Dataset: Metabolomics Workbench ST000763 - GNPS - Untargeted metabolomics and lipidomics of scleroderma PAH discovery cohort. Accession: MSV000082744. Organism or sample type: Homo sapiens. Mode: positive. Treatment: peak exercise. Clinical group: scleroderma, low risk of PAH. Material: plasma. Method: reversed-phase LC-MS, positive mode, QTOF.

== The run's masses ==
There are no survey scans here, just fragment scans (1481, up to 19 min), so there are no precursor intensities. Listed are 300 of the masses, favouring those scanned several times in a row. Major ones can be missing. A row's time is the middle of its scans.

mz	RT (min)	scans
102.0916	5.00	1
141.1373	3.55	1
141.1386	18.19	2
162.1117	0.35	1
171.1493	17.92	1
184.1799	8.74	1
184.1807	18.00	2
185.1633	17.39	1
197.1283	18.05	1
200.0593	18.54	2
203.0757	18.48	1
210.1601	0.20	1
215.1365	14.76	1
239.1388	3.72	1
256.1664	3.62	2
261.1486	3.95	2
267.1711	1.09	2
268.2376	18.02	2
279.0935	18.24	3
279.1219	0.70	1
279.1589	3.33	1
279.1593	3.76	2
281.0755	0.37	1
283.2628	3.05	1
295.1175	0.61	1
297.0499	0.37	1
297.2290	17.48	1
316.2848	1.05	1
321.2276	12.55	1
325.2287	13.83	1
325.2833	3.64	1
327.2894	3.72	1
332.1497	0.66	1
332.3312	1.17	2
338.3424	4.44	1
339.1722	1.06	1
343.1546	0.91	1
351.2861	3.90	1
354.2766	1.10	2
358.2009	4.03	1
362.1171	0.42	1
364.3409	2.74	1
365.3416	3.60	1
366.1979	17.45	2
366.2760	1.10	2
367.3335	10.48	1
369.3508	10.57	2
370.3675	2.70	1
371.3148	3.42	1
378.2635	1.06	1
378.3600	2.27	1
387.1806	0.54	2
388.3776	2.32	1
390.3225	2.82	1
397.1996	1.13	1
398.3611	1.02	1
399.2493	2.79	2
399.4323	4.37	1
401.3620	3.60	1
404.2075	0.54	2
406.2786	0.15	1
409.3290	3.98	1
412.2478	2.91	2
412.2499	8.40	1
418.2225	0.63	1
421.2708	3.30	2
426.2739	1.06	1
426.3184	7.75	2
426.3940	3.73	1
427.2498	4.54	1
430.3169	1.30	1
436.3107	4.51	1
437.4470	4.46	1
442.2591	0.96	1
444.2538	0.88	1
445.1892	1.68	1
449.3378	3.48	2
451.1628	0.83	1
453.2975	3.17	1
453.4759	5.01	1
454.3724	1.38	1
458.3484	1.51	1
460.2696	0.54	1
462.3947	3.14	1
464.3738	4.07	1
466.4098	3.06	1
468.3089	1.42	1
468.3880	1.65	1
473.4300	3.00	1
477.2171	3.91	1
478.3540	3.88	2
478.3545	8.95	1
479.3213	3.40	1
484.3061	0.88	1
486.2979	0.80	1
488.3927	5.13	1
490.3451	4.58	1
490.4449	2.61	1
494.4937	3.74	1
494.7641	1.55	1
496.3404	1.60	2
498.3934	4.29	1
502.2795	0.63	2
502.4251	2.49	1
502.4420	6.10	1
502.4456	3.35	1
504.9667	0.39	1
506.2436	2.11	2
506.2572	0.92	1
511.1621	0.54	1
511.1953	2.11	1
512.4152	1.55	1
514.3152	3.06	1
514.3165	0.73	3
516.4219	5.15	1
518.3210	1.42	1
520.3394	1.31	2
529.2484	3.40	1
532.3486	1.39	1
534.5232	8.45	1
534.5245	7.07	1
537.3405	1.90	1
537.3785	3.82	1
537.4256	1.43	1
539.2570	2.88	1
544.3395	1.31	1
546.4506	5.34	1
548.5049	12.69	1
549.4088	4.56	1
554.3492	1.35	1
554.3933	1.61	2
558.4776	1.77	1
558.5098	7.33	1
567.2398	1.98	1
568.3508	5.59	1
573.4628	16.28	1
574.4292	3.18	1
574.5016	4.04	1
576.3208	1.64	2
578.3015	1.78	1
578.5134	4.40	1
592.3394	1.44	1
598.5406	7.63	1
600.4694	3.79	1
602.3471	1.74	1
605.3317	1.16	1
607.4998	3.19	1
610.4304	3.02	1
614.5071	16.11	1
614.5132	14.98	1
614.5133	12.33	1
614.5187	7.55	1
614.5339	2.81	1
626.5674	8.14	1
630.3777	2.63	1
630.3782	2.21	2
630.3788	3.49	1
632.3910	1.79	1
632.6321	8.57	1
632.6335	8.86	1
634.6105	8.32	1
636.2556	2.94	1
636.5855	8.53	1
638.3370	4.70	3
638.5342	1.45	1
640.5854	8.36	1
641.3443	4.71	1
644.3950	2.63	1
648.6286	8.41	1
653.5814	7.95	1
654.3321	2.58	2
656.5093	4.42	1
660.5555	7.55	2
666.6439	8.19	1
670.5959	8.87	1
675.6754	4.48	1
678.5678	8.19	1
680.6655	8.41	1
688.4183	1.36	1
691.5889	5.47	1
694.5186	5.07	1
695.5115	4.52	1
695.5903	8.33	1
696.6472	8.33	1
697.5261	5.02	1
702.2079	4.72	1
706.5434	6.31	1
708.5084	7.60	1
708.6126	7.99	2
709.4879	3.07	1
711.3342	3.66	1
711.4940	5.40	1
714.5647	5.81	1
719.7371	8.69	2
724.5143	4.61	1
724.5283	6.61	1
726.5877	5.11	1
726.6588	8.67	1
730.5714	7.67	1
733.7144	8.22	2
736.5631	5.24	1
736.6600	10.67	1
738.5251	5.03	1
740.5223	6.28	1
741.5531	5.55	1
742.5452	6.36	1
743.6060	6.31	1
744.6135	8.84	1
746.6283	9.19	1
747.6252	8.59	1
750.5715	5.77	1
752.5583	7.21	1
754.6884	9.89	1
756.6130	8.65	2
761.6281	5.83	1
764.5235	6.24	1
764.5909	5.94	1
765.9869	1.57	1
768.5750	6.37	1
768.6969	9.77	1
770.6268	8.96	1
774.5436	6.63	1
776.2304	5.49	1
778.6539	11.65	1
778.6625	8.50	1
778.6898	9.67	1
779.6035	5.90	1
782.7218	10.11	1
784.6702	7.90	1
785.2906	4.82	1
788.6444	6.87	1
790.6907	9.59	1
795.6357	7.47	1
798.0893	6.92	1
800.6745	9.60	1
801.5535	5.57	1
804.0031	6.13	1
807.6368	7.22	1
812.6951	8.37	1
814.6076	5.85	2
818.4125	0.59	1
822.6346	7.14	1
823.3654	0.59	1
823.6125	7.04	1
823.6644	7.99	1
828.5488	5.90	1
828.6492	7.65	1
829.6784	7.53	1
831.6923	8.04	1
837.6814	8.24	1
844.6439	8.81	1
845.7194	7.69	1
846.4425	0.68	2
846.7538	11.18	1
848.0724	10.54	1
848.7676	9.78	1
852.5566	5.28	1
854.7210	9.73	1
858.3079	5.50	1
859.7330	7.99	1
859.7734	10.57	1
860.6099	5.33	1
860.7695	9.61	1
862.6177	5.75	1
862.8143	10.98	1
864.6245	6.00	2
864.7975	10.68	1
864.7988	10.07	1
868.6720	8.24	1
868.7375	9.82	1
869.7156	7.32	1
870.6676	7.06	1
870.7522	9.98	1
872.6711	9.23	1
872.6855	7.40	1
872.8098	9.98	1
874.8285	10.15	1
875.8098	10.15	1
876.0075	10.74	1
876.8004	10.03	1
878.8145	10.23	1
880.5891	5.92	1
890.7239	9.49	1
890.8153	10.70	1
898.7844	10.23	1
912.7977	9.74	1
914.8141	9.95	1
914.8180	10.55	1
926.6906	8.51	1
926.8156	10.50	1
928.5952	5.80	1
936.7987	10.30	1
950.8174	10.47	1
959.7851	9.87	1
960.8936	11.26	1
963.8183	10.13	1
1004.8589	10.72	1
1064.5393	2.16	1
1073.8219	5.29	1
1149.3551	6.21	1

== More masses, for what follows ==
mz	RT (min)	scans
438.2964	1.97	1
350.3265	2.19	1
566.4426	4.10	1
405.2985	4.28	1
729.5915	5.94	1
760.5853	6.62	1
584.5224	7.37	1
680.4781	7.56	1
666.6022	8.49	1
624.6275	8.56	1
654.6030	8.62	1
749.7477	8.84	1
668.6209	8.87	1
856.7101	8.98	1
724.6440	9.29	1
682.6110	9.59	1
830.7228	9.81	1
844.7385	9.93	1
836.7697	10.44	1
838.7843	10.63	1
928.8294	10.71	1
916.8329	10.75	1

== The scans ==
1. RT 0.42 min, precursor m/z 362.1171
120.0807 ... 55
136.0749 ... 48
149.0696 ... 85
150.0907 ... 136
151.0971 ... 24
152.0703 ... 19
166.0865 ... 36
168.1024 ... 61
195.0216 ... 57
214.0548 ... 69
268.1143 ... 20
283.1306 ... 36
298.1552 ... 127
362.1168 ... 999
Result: C17H19N3O4S, seen as [M+H]+; assigned to Omeprazole sulfone, COc1ccc2nc(S(=O)(=O)Cc3ncc(C)c(OC)c3C)[nH]c2c1. Confidence 0.91. Class: Benzimidazoles.
Peaks: m/z 120.0807 C8H10N+; m/z 136.0749 C8H10NO+ (piece *c1ncc(C)c(OC)c1C); m/z 150.0907 C9H12NO+ (piece *Cc1ncc(C)c(OC)c1C); m/z 152.0703 C8H10NO2+; m/z 166.0865 C9H12NO2+; m/z 168.1024 C9H14NO2+; m/z 195.0216 C8H7N2O2S+; m/z 214.0548 C9H12NO3S+ (piece *S(=O)(=O)Cc1ncc(C)c(OC)c1C); m/z 283.1306 C16H17N3O2+•; m/z 298.1552 C17H20N3O2+; m/z 362.1168 C17H20N3O4S+ (precursor)
Chance of each structure for C17H19N3O4S [M+H]+: Omeprazole sulfone, COc1ccc2nc(S(=O)(=O)Cc3ncc(C)c(OC)c3C)[nH]c2c1 (91%); other (9%)

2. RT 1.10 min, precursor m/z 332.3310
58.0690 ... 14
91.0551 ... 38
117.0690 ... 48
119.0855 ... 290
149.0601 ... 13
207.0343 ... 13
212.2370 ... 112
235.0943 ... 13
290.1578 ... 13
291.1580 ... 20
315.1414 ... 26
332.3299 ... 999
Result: Likely Benzyl-dimethyl-tetradecylammonium, CCCCCCCCCCCCCC[N+](C)(C)Cc1ccccc1 or a close isomer (C23H42N, [M]+). A better scan would help confirm this. Confidence 0.81.
Peaks: m/z 91.0551 C7H7+; m/z 117.0690 C9H9+; m/z 119.0855 C9H11+; m/z 212.2370 C14H30N+; m/z 332.3299 C23H42N+ (precursor)
Chance of each structure: Benzyl-dimethyl-tetradecylammonium, CCCCCCCCCCCCCC[N+](C)(C)Cc1ccccc1 as [M]+ (31%); Piptamine(antibiotic), CCCCCCCCCCCCCCCN(C)Cc1ccccc1 as [M+H]+ (3%); N-benzylhexadecan-1-amine, CCCCCCCCCCCCCCCCNCc1ccccc1 as [M+H]+ (3%); other (63%)

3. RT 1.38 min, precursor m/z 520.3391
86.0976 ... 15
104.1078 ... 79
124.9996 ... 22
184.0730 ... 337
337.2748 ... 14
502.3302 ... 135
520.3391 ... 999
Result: LPC 18:2, C26H50NO7P, [M+H]+; lysophosphatidylcholine by its class-specific fragments. The chain is known only by its carbons and double bonds.
Peaks: m/z 86.0976 C5H12N+; m/z 104.1078 C5H14NO+; m/z 124.9996 C2H6O4P+; m/z 184.0730 C5H15NO4P+; m/z 337.2748 C21H37O3+; m/z 502.3302 C26H49NO6P+; m/z 520.3391 C26H51NO7P+ (precursor)

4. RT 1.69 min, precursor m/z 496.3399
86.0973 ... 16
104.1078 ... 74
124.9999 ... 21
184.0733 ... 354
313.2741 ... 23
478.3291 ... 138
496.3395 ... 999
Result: Level 3: LPC 16:0 | C24H50NO7P | [M+H]+.
Peaks: m/z 86.0973 C5H12N+; m/z 104.1078 C5H14NO+; m/z 124.9999 C2H6O4P+; m/z 184.0733 C5H15NO4P+; m/z 313.2741 C19H37O3+; m/z 478.3291 C24H49NO6P+; m/z 496.3395 C24H51NO7P+ (precursor)

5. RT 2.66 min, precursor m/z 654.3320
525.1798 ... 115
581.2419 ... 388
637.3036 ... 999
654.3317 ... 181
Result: Tentatively CC(C)(C)c1ccc(OP2(=O)OCC3(CO2)COP(=O)(Oc2ccc(C(C)(C)C)cc2C(C)(C)C)OC3)c(C(C)(C)C)c1 (C33H50O8P2, [M+NH4]+). Confidence 0.63.
Peaks: m/z 525.1798 C25H35O8P2+; m/z 581.2419 C29H43O8P2+; m/z 637.3036 C33H51O8P2+; m/z 654.3317 C33H54NO8P2+ (precursor)
Chance of each structure for C33H50O8P2 [M+NH4]+: CC(C)(C)c1ccc(OP2(=O)OCC3(CO2)COP(=O)(Oc2ccc(C(C)(C)C)cc2C(C)(C)C)OC3)c(C(C)(C)C)c1 (63%); other (37%)

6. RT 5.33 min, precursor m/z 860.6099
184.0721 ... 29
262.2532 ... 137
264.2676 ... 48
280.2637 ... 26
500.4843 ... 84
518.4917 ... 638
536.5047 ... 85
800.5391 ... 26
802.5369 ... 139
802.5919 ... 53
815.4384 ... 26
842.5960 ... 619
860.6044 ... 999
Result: Tentatively the lipid Hex2Cer 34:2;O2 (C46H85NO13, [M+H]+). Confidence 0.80.
Peaks: m/z 262.2532 C18H32N+; m/z 264.2676 C18H34N+; m/z 280.2637 C18H34NO+; m/z 500.4843 C34H62NO+; m/z 518.4917 C34H64NO2+; m/z 536.5047 C34H66NO3+; m/z 802.5369 C42H76NO13+; m/z 842.5960 C46H84NO12+; m/z 860.6044 C46H86NO13+ (precursor)

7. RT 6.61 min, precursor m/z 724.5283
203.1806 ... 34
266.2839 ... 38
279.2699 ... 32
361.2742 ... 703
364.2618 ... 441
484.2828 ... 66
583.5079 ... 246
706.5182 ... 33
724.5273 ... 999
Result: Tentatively the lipid PE O-36:5 (C41H74NO7P, [M+H]+). Confidence 0.59.
Peaks: m/z 203.1806 C15H23+; m/z 266.2839 C18H36N+; m/z 279.2699 C19H35O+; m/z 361.2742 C23H37O3+; m/z 484.2828 C25H43NO6P+; m/z 583.5079 C39H67O3+; m/z 706.5182 C41H73NO6P+; m/z 724.5273 C41H75NO7P+ (precursor)

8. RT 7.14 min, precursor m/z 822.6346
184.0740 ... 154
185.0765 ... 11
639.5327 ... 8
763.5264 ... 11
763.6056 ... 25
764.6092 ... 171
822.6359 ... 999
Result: Level 3: PC O-40:5 | C48H88NO7P | [M+H]+.
Peaks: m/z 184.0740 C5H15NO4P+; m/z 763.6056 C46H84O6P+; m/z 764.6092 C46H85O6P+•; m/z 822.6359 C48H89NO7P+ (precursor)

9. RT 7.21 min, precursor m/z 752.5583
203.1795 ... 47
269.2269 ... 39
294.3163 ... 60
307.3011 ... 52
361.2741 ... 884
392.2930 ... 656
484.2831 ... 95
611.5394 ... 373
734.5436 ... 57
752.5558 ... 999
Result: Lipid PE O-38:5 (C43H78NO7P, [M+H]+); chains and positions are not fixed. Confidence 0.99.
Peaks: m/z 203.1795 C15H23+; m/z 269.2269 C20H29+; m/z 294.3163 C20H40N+; m/z 307.3011 C21H39O+; m/z 361.2741 C23H37O3+; m/z 484.2831 C25H43NO6P+; m/z 611.5394 C41H71O3+; m/z 752.5558 C43H79NO7P+ (precursor)

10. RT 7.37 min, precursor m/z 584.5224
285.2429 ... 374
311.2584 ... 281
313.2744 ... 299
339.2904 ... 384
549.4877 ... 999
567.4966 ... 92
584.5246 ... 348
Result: Fragments are those of a diacylglycerol. Mass fits DG 32:1, C35H66O5, as [M+NH4]+. Sum composition; the individual chains are not resolved.
Peaks: m/z 285.2429 C17H33O3+; m/z 311.2584 C19H35O3+; m/z 313.2744 C19H37O3+; m/z 339.2904 C21H39O3+; m/z 549.4877 C35H65O4+; m/z 567.4966 C35H67O5+; m/z 584.5246 C35H70NO5+ (precursor)

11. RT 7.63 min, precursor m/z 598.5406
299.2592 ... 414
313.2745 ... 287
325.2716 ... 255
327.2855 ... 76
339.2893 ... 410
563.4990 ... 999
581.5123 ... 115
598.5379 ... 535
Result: Level 3: DG 33:1 | C36H68O5 | [M+NH4]+. Sum composition; the individual chains are not resolved.
Peaks: m/z 299.2592 C18H35O3+; m/z 313.2745 C19H37O3+; m/z 339.2893 C21H39O3+; m/z 581.5123 C36H69O5+; m/z 598.5379 C36H72NO5+ (precursor)

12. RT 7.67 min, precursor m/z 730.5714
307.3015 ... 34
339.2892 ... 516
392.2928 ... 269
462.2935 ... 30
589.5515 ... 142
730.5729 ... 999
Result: Tentatively the lipid PE O-36:2 (C41H80NO7P, [M+H]+). Confidence 0.55.
Peaks: m/z 307.3015 C21H39O+; m/z 339.2892 C21H39O3+; m/z 730.5729 C41H81NO7P+ (precursor)

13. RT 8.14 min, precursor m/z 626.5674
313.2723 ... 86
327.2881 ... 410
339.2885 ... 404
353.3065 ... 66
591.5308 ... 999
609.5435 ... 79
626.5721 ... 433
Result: [M+NH4]+ of DG 17:0_18:1, C38H72O5 (rule-based lipid annotation).
Peaks: m/z 313.2723 C19H37O3+; m/z 327.2881 C20H39O3+; m/z 339.2885 C21H39O3+; m/z 353.3065 C22H41O3+; m/z 609.5435 C38H73O5+; m/z 626.5721 C38H76NO5+ (precursor)

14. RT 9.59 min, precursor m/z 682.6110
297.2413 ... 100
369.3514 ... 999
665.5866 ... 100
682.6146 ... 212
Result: Lipid CE 18:2;O (C45H76O3, [M+NH4]+); chains and positions are not fixed. Confidence 0.99.
Peaks: m/z 297.2413 C18H33O3+; m/z 369.3514 C27H45+; m/z 665.5866 C45H77O3+; m/z 682.6146 C45H80NO3+ (precursor)

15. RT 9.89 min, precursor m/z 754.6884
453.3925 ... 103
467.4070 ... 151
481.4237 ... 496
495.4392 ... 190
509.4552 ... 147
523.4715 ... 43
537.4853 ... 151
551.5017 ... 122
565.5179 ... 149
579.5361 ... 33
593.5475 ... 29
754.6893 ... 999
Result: triacylglycerol; TG 43:0; C46H88O6; [M+NH4]+.
Peaks: m/z 453.3925 C28H53O4+; m/z 467.4070 C29H55O4+; m/z 481.4237 C30H57O4+; m/z 495.4392 C31H59O4+; m/z 509.4552 C32H61O4+; m/z 523.4715 C33H63O4+; m/z 537.4853 C34H65O4+; m/z 551.5017 C35H67O4+; m/z 565.5179 C36H69O4+; m/z 579.5361 C37H71O4+; m/z 593.5475 C38H73O4+; m/z 754.6893 C46H92NO6+ (precursor)

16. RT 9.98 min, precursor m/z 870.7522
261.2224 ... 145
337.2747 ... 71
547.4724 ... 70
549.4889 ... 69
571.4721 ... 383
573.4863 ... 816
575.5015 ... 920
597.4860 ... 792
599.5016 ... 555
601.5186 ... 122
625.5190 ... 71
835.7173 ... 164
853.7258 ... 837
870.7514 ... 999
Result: triacylglycerol; TG 52:5; C55H96O6; [M+NH4]+. Only the total of carbons and double bonds is known.
Peaks: m/z 261.2224 C18H29O+; m/z 337.2747 C21H37O3+; m/z 547.4724 C35H63O4+; m/z 549.4889 C35H65O4+; m/z 571.4721 C37H63O4+; m/z 573.4863 C37H65O4+; m/z 575.5015 C37H67O4+; m/z 597.4860 C39H65O4+; m/z 599.5016 C39H67O4+; m/z 601.5186 C39H69O4+; m/z 625.5190 C41H69O4+; m/z 835.7173 C55H95O5+; m/z 853.7258 C55H97O6+; m/z 870.7514 C55H100NO6+ (precursor)

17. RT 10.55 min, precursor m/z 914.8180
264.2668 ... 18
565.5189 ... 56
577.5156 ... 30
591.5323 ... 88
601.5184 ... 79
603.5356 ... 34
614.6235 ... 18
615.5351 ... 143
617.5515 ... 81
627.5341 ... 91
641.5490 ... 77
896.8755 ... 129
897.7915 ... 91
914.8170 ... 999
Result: Level 3: TG 55:4 | C58H104O6 | [M+NH4]+.
Peaks: m/z 565.5189 C36H69O4+; m/z 591.5323 C38H71O4+; m/z 601.5184 C39H69O4+; m/z 603.5356 C39H71O4+; m/z 614.6235 C42H80NO+; m/z 615.5351 C40H71O4+; m/z 617.5515 C40H73O4+; m/z 627.5341 C41H71O4+; m/z 641.5490 C42H73O4+; m/z 897.7915 C58H105O6+; m/z 914.8170 C58H108NO6+ (precursor)

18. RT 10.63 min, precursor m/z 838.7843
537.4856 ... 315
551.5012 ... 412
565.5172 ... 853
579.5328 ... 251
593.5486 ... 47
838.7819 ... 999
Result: [M+NH4]+ of TG 49:0, C52H100O6 (rule-based lipid annotation).
Peaks: m/z 537.4856 C34H65O4+; m/z 551.5012 C35H67O4+; m/z 565.5172 C36H69O4+; m/z 579.5328 C37H71O4+; m/z 593.5486 C38H73O4+; m/z 838.7819 C52H104NO6+ (precursor)

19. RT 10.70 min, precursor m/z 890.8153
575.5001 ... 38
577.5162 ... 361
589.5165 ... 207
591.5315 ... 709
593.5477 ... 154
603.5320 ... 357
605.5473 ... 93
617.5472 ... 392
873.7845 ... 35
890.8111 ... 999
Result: [M+NH4]+ of TG 53:2, C56H104O6 (rule-based lipid annotation).
Peaks: m/z 577.5162 C37H69O4+; m/z 589.5165 C38H69O4+; m/z 593.5477 C38H73O4+; m/z 603.5320 C39H71O4+; m/z 605.5473 C39H73O4+; m/z 617.5472 C40H73O4+; m/z 890.8111 C56H108NO6+ (precursor)

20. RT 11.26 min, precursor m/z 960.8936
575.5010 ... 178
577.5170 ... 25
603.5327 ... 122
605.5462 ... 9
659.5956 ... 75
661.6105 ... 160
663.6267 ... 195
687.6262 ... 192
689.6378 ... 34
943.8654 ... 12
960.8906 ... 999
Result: Lipid: TG 58:2 (C61H114O6, [M+NH4]+).
Peaks: m/z 575.5010 C37H67O4+; m/z 577.5170 C37H69O4+; m/z 603.5327 C39H71O4+; m/z 659.5956 C43H79O4+; m/z 661.6105 C43H81O4+; m/z 663.6267 C43H83O4+; m/z 687.6262 C45H83O4+; m/z 943.8654 C61H115O6+; m/z 960.8906 C61H118NO6+ (precursor)

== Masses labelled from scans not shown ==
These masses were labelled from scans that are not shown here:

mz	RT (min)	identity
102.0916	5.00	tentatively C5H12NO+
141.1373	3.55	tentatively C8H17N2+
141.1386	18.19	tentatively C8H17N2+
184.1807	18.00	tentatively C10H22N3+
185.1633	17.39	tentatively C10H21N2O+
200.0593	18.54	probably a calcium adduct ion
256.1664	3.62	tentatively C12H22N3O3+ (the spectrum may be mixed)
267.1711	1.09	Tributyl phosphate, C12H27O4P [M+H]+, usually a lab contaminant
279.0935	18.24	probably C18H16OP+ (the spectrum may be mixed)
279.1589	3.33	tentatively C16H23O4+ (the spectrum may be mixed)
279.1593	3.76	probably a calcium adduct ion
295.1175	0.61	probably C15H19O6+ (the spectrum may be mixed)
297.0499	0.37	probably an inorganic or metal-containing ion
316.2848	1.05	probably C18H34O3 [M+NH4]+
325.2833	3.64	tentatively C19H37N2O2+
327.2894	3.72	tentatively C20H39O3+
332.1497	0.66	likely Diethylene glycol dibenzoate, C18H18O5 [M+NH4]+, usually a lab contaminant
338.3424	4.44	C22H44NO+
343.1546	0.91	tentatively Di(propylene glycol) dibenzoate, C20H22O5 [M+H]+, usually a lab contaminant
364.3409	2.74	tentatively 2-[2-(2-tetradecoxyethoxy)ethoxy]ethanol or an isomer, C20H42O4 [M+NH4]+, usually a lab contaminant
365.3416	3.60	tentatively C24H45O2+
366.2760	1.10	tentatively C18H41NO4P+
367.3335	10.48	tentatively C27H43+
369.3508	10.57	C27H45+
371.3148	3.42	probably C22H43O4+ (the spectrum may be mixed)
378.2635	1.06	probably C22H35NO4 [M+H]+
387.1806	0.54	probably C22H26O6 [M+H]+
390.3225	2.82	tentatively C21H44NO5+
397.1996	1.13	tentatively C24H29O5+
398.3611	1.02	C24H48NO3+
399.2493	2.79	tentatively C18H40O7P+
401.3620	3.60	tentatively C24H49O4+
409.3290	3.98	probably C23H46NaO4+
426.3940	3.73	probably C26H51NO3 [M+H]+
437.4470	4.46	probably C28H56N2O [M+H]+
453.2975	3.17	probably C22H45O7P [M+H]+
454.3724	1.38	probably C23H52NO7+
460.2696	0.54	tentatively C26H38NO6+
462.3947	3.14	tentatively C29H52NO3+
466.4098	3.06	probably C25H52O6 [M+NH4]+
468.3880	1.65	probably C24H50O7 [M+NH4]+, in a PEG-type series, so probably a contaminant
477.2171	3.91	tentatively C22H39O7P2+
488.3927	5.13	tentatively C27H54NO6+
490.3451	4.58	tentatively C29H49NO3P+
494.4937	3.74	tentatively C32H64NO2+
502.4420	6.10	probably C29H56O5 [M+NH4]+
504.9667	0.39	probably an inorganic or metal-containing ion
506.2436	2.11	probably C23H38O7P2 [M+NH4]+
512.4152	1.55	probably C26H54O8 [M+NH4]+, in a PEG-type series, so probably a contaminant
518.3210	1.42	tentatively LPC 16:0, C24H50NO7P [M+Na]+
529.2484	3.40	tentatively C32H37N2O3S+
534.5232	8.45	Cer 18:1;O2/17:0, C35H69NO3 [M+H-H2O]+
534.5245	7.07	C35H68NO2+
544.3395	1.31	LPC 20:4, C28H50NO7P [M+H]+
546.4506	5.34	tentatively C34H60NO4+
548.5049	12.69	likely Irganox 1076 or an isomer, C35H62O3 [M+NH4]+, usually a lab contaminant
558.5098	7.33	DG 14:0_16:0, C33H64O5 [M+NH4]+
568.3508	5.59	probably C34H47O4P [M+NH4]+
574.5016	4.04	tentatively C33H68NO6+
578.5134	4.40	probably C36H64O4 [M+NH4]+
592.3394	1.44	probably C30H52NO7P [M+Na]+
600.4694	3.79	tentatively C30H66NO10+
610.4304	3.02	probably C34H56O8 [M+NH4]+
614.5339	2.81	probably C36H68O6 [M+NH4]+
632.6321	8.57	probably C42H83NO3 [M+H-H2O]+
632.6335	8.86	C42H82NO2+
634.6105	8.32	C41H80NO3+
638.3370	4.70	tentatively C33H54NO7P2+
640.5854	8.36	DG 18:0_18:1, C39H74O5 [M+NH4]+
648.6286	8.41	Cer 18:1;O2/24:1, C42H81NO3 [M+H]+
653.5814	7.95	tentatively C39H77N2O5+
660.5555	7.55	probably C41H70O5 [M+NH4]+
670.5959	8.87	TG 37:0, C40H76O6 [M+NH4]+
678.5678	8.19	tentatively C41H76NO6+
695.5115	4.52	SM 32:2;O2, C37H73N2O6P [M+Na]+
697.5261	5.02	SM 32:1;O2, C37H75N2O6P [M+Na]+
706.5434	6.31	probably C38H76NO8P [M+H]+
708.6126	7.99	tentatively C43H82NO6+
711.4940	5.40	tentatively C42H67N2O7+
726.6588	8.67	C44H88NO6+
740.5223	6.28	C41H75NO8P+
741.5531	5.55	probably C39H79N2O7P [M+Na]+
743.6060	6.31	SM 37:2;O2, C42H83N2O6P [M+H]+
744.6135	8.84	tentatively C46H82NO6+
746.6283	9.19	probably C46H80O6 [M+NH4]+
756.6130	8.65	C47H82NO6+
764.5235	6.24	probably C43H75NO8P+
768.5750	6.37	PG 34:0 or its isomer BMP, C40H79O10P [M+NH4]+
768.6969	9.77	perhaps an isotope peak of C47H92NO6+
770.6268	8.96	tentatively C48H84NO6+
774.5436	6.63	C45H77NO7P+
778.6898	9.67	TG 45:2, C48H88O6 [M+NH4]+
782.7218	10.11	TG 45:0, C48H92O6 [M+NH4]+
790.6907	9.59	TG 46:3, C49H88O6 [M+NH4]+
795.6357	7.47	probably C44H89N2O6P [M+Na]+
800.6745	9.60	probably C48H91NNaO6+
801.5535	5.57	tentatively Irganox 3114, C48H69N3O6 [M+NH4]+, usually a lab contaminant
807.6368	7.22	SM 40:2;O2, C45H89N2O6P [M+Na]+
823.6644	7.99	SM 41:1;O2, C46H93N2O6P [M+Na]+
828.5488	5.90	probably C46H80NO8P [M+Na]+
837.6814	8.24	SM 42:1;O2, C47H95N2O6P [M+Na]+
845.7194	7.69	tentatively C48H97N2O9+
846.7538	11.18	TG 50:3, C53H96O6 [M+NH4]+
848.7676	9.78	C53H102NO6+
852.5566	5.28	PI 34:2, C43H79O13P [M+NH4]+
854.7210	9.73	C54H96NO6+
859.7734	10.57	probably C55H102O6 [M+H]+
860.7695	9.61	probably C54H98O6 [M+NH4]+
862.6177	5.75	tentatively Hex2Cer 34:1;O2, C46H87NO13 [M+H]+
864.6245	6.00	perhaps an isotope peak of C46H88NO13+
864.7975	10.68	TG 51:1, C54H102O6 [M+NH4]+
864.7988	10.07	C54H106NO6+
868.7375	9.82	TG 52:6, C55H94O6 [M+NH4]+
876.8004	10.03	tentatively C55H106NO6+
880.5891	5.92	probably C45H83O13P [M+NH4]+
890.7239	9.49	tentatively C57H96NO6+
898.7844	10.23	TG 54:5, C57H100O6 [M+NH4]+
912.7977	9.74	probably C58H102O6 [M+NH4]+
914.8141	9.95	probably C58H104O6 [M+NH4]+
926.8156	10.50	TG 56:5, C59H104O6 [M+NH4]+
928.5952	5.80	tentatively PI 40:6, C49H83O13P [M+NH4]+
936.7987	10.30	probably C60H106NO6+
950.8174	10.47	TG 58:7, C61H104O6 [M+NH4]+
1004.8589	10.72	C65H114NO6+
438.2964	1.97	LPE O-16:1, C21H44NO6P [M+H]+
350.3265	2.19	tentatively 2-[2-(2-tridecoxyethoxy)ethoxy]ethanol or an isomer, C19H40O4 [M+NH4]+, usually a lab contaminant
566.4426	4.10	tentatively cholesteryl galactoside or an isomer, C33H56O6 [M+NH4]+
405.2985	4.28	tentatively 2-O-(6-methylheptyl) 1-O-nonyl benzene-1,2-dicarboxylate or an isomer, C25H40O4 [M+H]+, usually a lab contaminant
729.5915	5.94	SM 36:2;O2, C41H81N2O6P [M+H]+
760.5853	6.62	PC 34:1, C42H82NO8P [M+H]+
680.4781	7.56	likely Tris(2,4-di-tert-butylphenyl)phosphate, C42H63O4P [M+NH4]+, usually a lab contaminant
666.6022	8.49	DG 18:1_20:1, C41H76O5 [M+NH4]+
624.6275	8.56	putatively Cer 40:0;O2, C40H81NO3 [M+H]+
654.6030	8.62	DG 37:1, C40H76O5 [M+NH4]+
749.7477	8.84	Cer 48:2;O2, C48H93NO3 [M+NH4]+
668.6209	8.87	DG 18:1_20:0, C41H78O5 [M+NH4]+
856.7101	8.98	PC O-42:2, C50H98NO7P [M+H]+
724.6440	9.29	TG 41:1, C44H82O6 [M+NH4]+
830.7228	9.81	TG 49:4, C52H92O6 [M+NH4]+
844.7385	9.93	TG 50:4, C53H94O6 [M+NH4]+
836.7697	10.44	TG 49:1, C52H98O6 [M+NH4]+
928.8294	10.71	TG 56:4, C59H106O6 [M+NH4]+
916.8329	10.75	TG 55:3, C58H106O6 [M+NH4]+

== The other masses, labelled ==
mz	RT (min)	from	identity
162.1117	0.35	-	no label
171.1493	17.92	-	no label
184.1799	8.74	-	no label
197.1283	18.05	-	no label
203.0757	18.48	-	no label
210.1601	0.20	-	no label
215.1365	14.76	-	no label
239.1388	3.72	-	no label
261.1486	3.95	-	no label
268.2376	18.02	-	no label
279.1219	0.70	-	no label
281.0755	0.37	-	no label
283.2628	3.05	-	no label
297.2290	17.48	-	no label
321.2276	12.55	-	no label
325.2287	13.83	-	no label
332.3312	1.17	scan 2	likely Benzyl-dimethyl-tetradecylammonium or an isomer, C23H42N [M]+, usually a lab contaminant
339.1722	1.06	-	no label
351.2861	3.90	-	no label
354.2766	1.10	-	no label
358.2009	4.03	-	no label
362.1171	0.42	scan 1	Omeprazole sulfone, C17H19N3O4S [M+H]+
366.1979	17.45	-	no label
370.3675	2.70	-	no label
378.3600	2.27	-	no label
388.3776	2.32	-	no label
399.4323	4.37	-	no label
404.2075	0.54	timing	probably [M+NH4]+ of the molecule that gives 387.1806 (C22H26O6)
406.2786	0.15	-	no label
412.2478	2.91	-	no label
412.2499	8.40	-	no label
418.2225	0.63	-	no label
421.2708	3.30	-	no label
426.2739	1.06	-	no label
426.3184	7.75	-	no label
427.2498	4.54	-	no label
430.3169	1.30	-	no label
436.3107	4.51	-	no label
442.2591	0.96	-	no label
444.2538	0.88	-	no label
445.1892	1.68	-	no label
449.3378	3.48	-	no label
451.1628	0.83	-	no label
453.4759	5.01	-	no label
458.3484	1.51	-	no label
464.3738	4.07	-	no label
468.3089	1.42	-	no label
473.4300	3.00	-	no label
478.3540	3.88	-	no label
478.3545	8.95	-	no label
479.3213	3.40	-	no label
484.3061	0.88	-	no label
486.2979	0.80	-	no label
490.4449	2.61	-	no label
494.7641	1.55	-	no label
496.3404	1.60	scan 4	LPC 16:0, C24H50NO7P [M+H]+
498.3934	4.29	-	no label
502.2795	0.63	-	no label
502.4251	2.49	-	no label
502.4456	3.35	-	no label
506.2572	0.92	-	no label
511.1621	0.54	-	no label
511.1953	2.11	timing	probably [M+Na]+ of the molecule that gives 506.2436 (C23H38O7P2)
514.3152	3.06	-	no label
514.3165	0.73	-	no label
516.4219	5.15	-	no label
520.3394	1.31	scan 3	LPC 18:2, C26H50NO7P [M+H]+
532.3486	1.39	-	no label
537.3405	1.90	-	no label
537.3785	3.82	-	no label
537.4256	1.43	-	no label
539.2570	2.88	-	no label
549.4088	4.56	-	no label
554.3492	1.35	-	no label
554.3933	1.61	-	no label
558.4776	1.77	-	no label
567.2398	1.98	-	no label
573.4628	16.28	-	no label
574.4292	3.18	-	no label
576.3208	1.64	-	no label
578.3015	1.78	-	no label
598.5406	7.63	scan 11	DG 33:1, C36H68O5 [M+NH4]+
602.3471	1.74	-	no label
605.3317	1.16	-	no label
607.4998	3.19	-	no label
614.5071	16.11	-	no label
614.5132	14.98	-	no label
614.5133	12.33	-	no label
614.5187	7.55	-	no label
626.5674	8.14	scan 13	DG 17:0_18:1, C38H72O5 [M+NH4]+
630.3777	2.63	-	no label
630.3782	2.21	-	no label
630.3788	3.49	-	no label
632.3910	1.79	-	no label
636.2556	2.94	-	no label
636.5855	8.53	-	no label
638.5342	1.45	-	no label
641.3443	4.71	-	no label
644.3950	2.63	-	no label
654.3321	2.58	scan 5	tentatively CC(C)(C)c1ccc(OP2(=O)OCC3(CO2)COP(=O)(Oc2ccc(C(C)(C)C)cc2C(C)(C)C)OC3)c(C(C)(C)C)c1, C33H50O8P2 [M+NH4]+, usually a lab contaminant
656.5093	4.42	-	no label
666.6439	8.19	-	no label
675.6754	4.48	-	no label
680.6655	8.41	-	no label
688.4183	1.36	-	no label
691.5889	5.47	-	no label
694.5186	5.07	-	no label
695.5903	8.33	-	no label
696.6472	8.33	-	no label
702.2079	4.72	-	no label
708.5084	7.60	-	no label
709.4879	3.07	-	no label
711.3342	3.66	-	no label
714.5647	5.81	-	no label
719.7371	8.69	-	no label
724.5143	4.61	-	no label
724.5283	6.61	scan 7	tentatively PE O-36:5, C41H74NO7P [M+H]+
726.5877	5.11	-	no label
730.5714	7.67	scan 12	tentatively PE O-36:2, C41H80NO7P [M+H]+
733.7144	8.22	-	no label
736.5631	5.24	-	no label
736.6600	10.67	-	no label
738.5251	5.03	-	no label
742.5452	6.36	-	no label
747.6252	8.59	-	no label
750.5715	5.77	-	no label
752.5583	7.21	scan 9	PE O-38:5, C43H78NO7P [M+H]+
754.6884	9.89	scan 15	TG 43:0, C46H88O6 [M+NH4]+
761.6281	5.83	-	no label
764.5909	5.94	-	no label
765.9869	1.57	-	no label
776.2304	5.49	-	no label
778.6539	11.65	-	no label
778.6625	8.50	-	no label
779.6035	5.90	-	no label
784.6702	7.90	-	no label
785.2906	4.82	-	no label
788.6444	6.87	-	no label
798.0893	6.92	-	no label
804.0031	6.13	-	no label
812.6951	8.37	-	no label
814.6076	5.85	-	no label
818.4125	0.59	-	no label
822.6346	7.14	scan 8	PC O-40:5, C48H88NO7P [M+H]+
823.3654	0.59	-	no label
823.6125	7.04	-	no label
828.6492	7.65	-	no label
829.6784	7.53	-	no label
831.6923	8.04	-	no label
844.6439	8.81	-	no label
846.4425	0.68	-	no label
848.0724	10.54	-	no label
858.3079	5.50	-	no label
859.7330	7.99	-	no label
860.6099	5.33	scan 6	tentatively Hex2Cer 34:2;O2, C46H85NO13 [M+H]+
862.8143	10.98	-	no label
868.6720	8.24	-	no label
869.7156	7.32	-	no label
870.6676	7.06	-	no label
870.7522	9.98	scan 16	TG 52:5, C55H96O6 [M+NH4]+
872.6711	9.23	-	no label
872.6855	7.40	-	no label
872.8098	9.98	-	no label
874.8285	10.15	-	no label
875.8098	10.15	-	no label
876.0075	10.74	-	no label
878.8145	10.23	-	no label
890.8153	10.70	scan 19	TG 53:2, C56H104O6 [M+NH4]+
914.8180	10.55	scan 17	TG 55:4, C58H104O6 [M+NH4]+
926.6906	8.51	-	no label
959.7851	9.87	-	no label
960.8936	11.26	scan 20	TG 58:2, C61H114O6 [M+NH4]+
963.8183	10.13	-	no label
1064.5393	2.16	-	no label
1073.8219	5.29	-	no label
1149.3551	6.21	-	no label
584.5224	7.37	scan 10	DG 32:1, C35H66O5 [M+NH4]+
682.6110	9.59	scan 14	CE 18:2;O, C45H76O3 [M+NH4]+
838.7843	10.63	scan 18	TG 49:0, C52H100O6 [M+NH4]+

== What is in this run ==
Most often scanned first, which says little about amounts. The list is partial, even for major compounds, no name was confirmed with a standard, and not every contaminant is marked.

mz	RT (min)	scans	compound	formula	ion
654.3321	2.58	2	tentatively CC(C)(C)c1ccc(OP2(=O)OCC3(CO2)COP(=O)(Oc2ccc(C(C)(C)C)cc2C(C)(C)C)OC3)c(C(C)(C)C)c1, usually a lab contaminant	C33H50O8P2	[M+NH4]+
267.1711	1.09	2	Tributyl phosphate, usually a lab contaminant	C12H27O4P	[M+H]+
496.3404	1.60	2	LPC 16:0	C24H50NO7P	[M+H]+
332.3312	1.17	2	likely Benzyl-dimethyl-tetradecylammonium or an isomer, usually a lab contaminant	C23H42N	[M]+
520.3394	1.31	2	LPC 18:2	C26H50NO7P	[M+H]+
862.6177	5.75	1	tentatively Hex2Cer 34:1;O2	C46H87NO13	[M+H]+
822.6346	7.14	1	PC O-40:5	C48H88NO7P	[M+H]+
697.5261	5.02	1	SM 32:1;O2	C37H75N2O6P	[M+Na]+
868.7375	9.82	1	TG 52:6	C55H94O6	[M+NH4]+
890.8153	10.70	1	TG 53:2	C56H104O6	[M+NH4]+
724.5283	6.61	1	tentatively PE O-36:5	C41H74NO7P	[M+H]+
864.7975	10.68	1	TG 51:1	C54H102O6	[M+NH4]+
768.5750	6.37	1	PG 34:0 or its isomer BMP	C40H79O10P	[M+NH4]+
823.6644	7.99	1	SM 41:1;O2	C46H93N2O6P	[M+Na]+
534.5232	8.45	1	Cer 18:1;O2/17:0	C35H69NO3	[M+H-H2O]+
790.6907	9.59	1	TG 46:3	C49H88O6	[M+NH4]+
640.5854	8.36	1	DG 18:0_18:1	C39H74O5	[M+NH4]+
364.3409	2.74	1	tentatively 2-[2-(2-tetradecoxyethoxy)ethoxy]ethanol or an isomer, usually a lab contaminant	C20H42O4	[M+NH4]+
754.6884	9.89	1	TG 43:0	C46H88O6	[M+NH4]+
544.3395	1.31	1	LPC 20:4	C28H50NO7P	[M+H]+
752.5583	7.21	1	PE O-38:5	C43H78NO7P	[M+H]+
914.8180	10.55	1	TG 55:4	C58H104O6	[M+NH4]+
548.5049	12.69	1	likely Irganox 1076 or an isomer, usually a lab contaminant	C35H62O3	[M+NH4]+
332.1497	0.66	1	likely Diethylene glycol dibenzoate, usually a lab contaminant	C18H18O5	[M+NH4]+
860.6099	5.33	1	tentatively Hex2Cer 34:2;O2	C46H85NO13	[M+H]+
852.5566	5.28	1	PI 34:2	C43H79O13P	[M+NH4]+
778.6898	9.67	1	TG 45:2	C48H88O6	[M+NH4]+
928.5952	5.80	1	tentatively PI 40:6	C49H83O13P	[M+NH4]+
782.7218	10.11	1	TG 45:0	C48H92O6	[M+NH4]+
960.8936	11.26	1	TG 58:2	C61H114O6	[M+NH4]+
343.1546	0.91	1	tentatively Di(propylene glycol) dibenzoate, usually a lab contaminant	C20H22O5	[M+H]+
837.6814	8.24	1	SM 42:1;O2	C47H95N2O6P	[M+Na]+
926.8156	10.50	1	TG 56:5	C59H104O6	[M+NH4]+
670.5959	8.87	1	TG 37:0	C40H76O6	[M+NH4]+
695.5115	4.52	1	SM 32:2;O2	C37H73N2O6P	[M+Na]+
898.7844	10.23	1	TG 54:5	C57H100O6	[M+NH4]+
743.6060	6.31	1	SM 37:2;O2	C42H83N2O6P	[M+H]+
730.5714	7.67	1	tentatively PE O-36:2	C41H80NO7P	[M+H]+
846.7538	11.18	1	TG 50:3	C53H96O6	[M+NH4]+
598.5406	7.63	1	DG 33:1	C36H68O5	[M+NH4]+
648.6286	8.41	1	Cer 18:1;O2/24:1	C42H81NO3	[M+H]+
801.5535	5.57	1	tentatively Irganox 3114, usually a lab contaminant	C48H69N3O6	[M+NH4]+
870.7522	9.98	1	TG 52:5	C55H96O6	[M+NH4]+
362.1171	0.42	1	Omeprazole sulfone	C17H19N3O4S	[M+H]+
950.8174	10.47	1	TG 58:7	C61H104O6	[M+NH4]+
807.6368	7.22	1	SM 40:2;O2	C45H89N2O6P	[M+Na]+
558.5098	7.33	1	DG 14:0_16:0	C33H64O5	[M+NH4]+
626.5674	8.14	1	DG 17:0_18:1	C38H72O5	[M+NH4]+
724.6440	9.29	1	TG 41:1	C44H82O6	[M+NH4]+
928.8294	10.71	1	TG 56:4	C59H106O6	[M+NH4]+
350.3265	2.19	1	tentatively 2-[2-(2-tridecoxyethoxy)ethoxy]ethanol or an isomer, usually a lab contaminant	C19H40O4	[M+NH4]+
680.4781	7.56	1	likely Tris(2,4-di-tert-butylphenyl)phosphate, usually a lab contaminant	C42H63O4P	[M+NH4]+
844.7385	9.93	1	TG 50:4	C53H94O6	[M+NH4]+
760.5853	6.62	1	PC 34:1	C42H82NO8P	[M+H]+
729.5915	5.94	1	SM 36:2;O2	C41H81N2O6P	[M+H]+
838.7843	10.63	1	TG 49:0	C52H100O6	[M+NH4]+
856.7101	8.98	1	PC O-42:2	C50H98NO7P	[M+H]+
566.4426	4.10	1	tentatively cholesteryl galactoside or an isomer	C33H56O6	[M+NH4]+
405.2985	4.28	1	tentatively 2-O-(6-methylheptyl) 1-O-nonyl benzene-1,2-dicarboxylate or an isomer, usually a lab contaminant	C25H40O4	[M+H]+
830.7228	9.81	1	TG 49:4	C52H92O6	[M+NH4]+
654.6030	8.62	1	DG 37:1	C40H76O5	[M+NH4]+
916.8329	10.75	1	TG 55:3	C58H106O6	[M+NH4]+
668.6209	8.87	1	DG 18:1_20:0	C41H78O5	[M+NH4]+
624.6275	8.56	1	putatively Cer 40:0;O2	C40H81NO3	[M+H]+
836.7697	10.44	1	TG 49:1	C52H98O6	[M+NH4]+
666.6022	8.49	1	DG 18:1_20:1	C41H76O5	[M+NH4]+
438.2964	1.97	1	LPE O-16:1	C21H44NO6P	[M+H]+
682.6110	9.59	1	CE 18:2;O	C45H76O3	[M+NH4]+
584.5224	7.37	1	DG 32:1	C35H66O5	[M+NH4]+
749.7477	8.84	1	Cer 48:2;O2	C48H93NO3	[M+NH4]+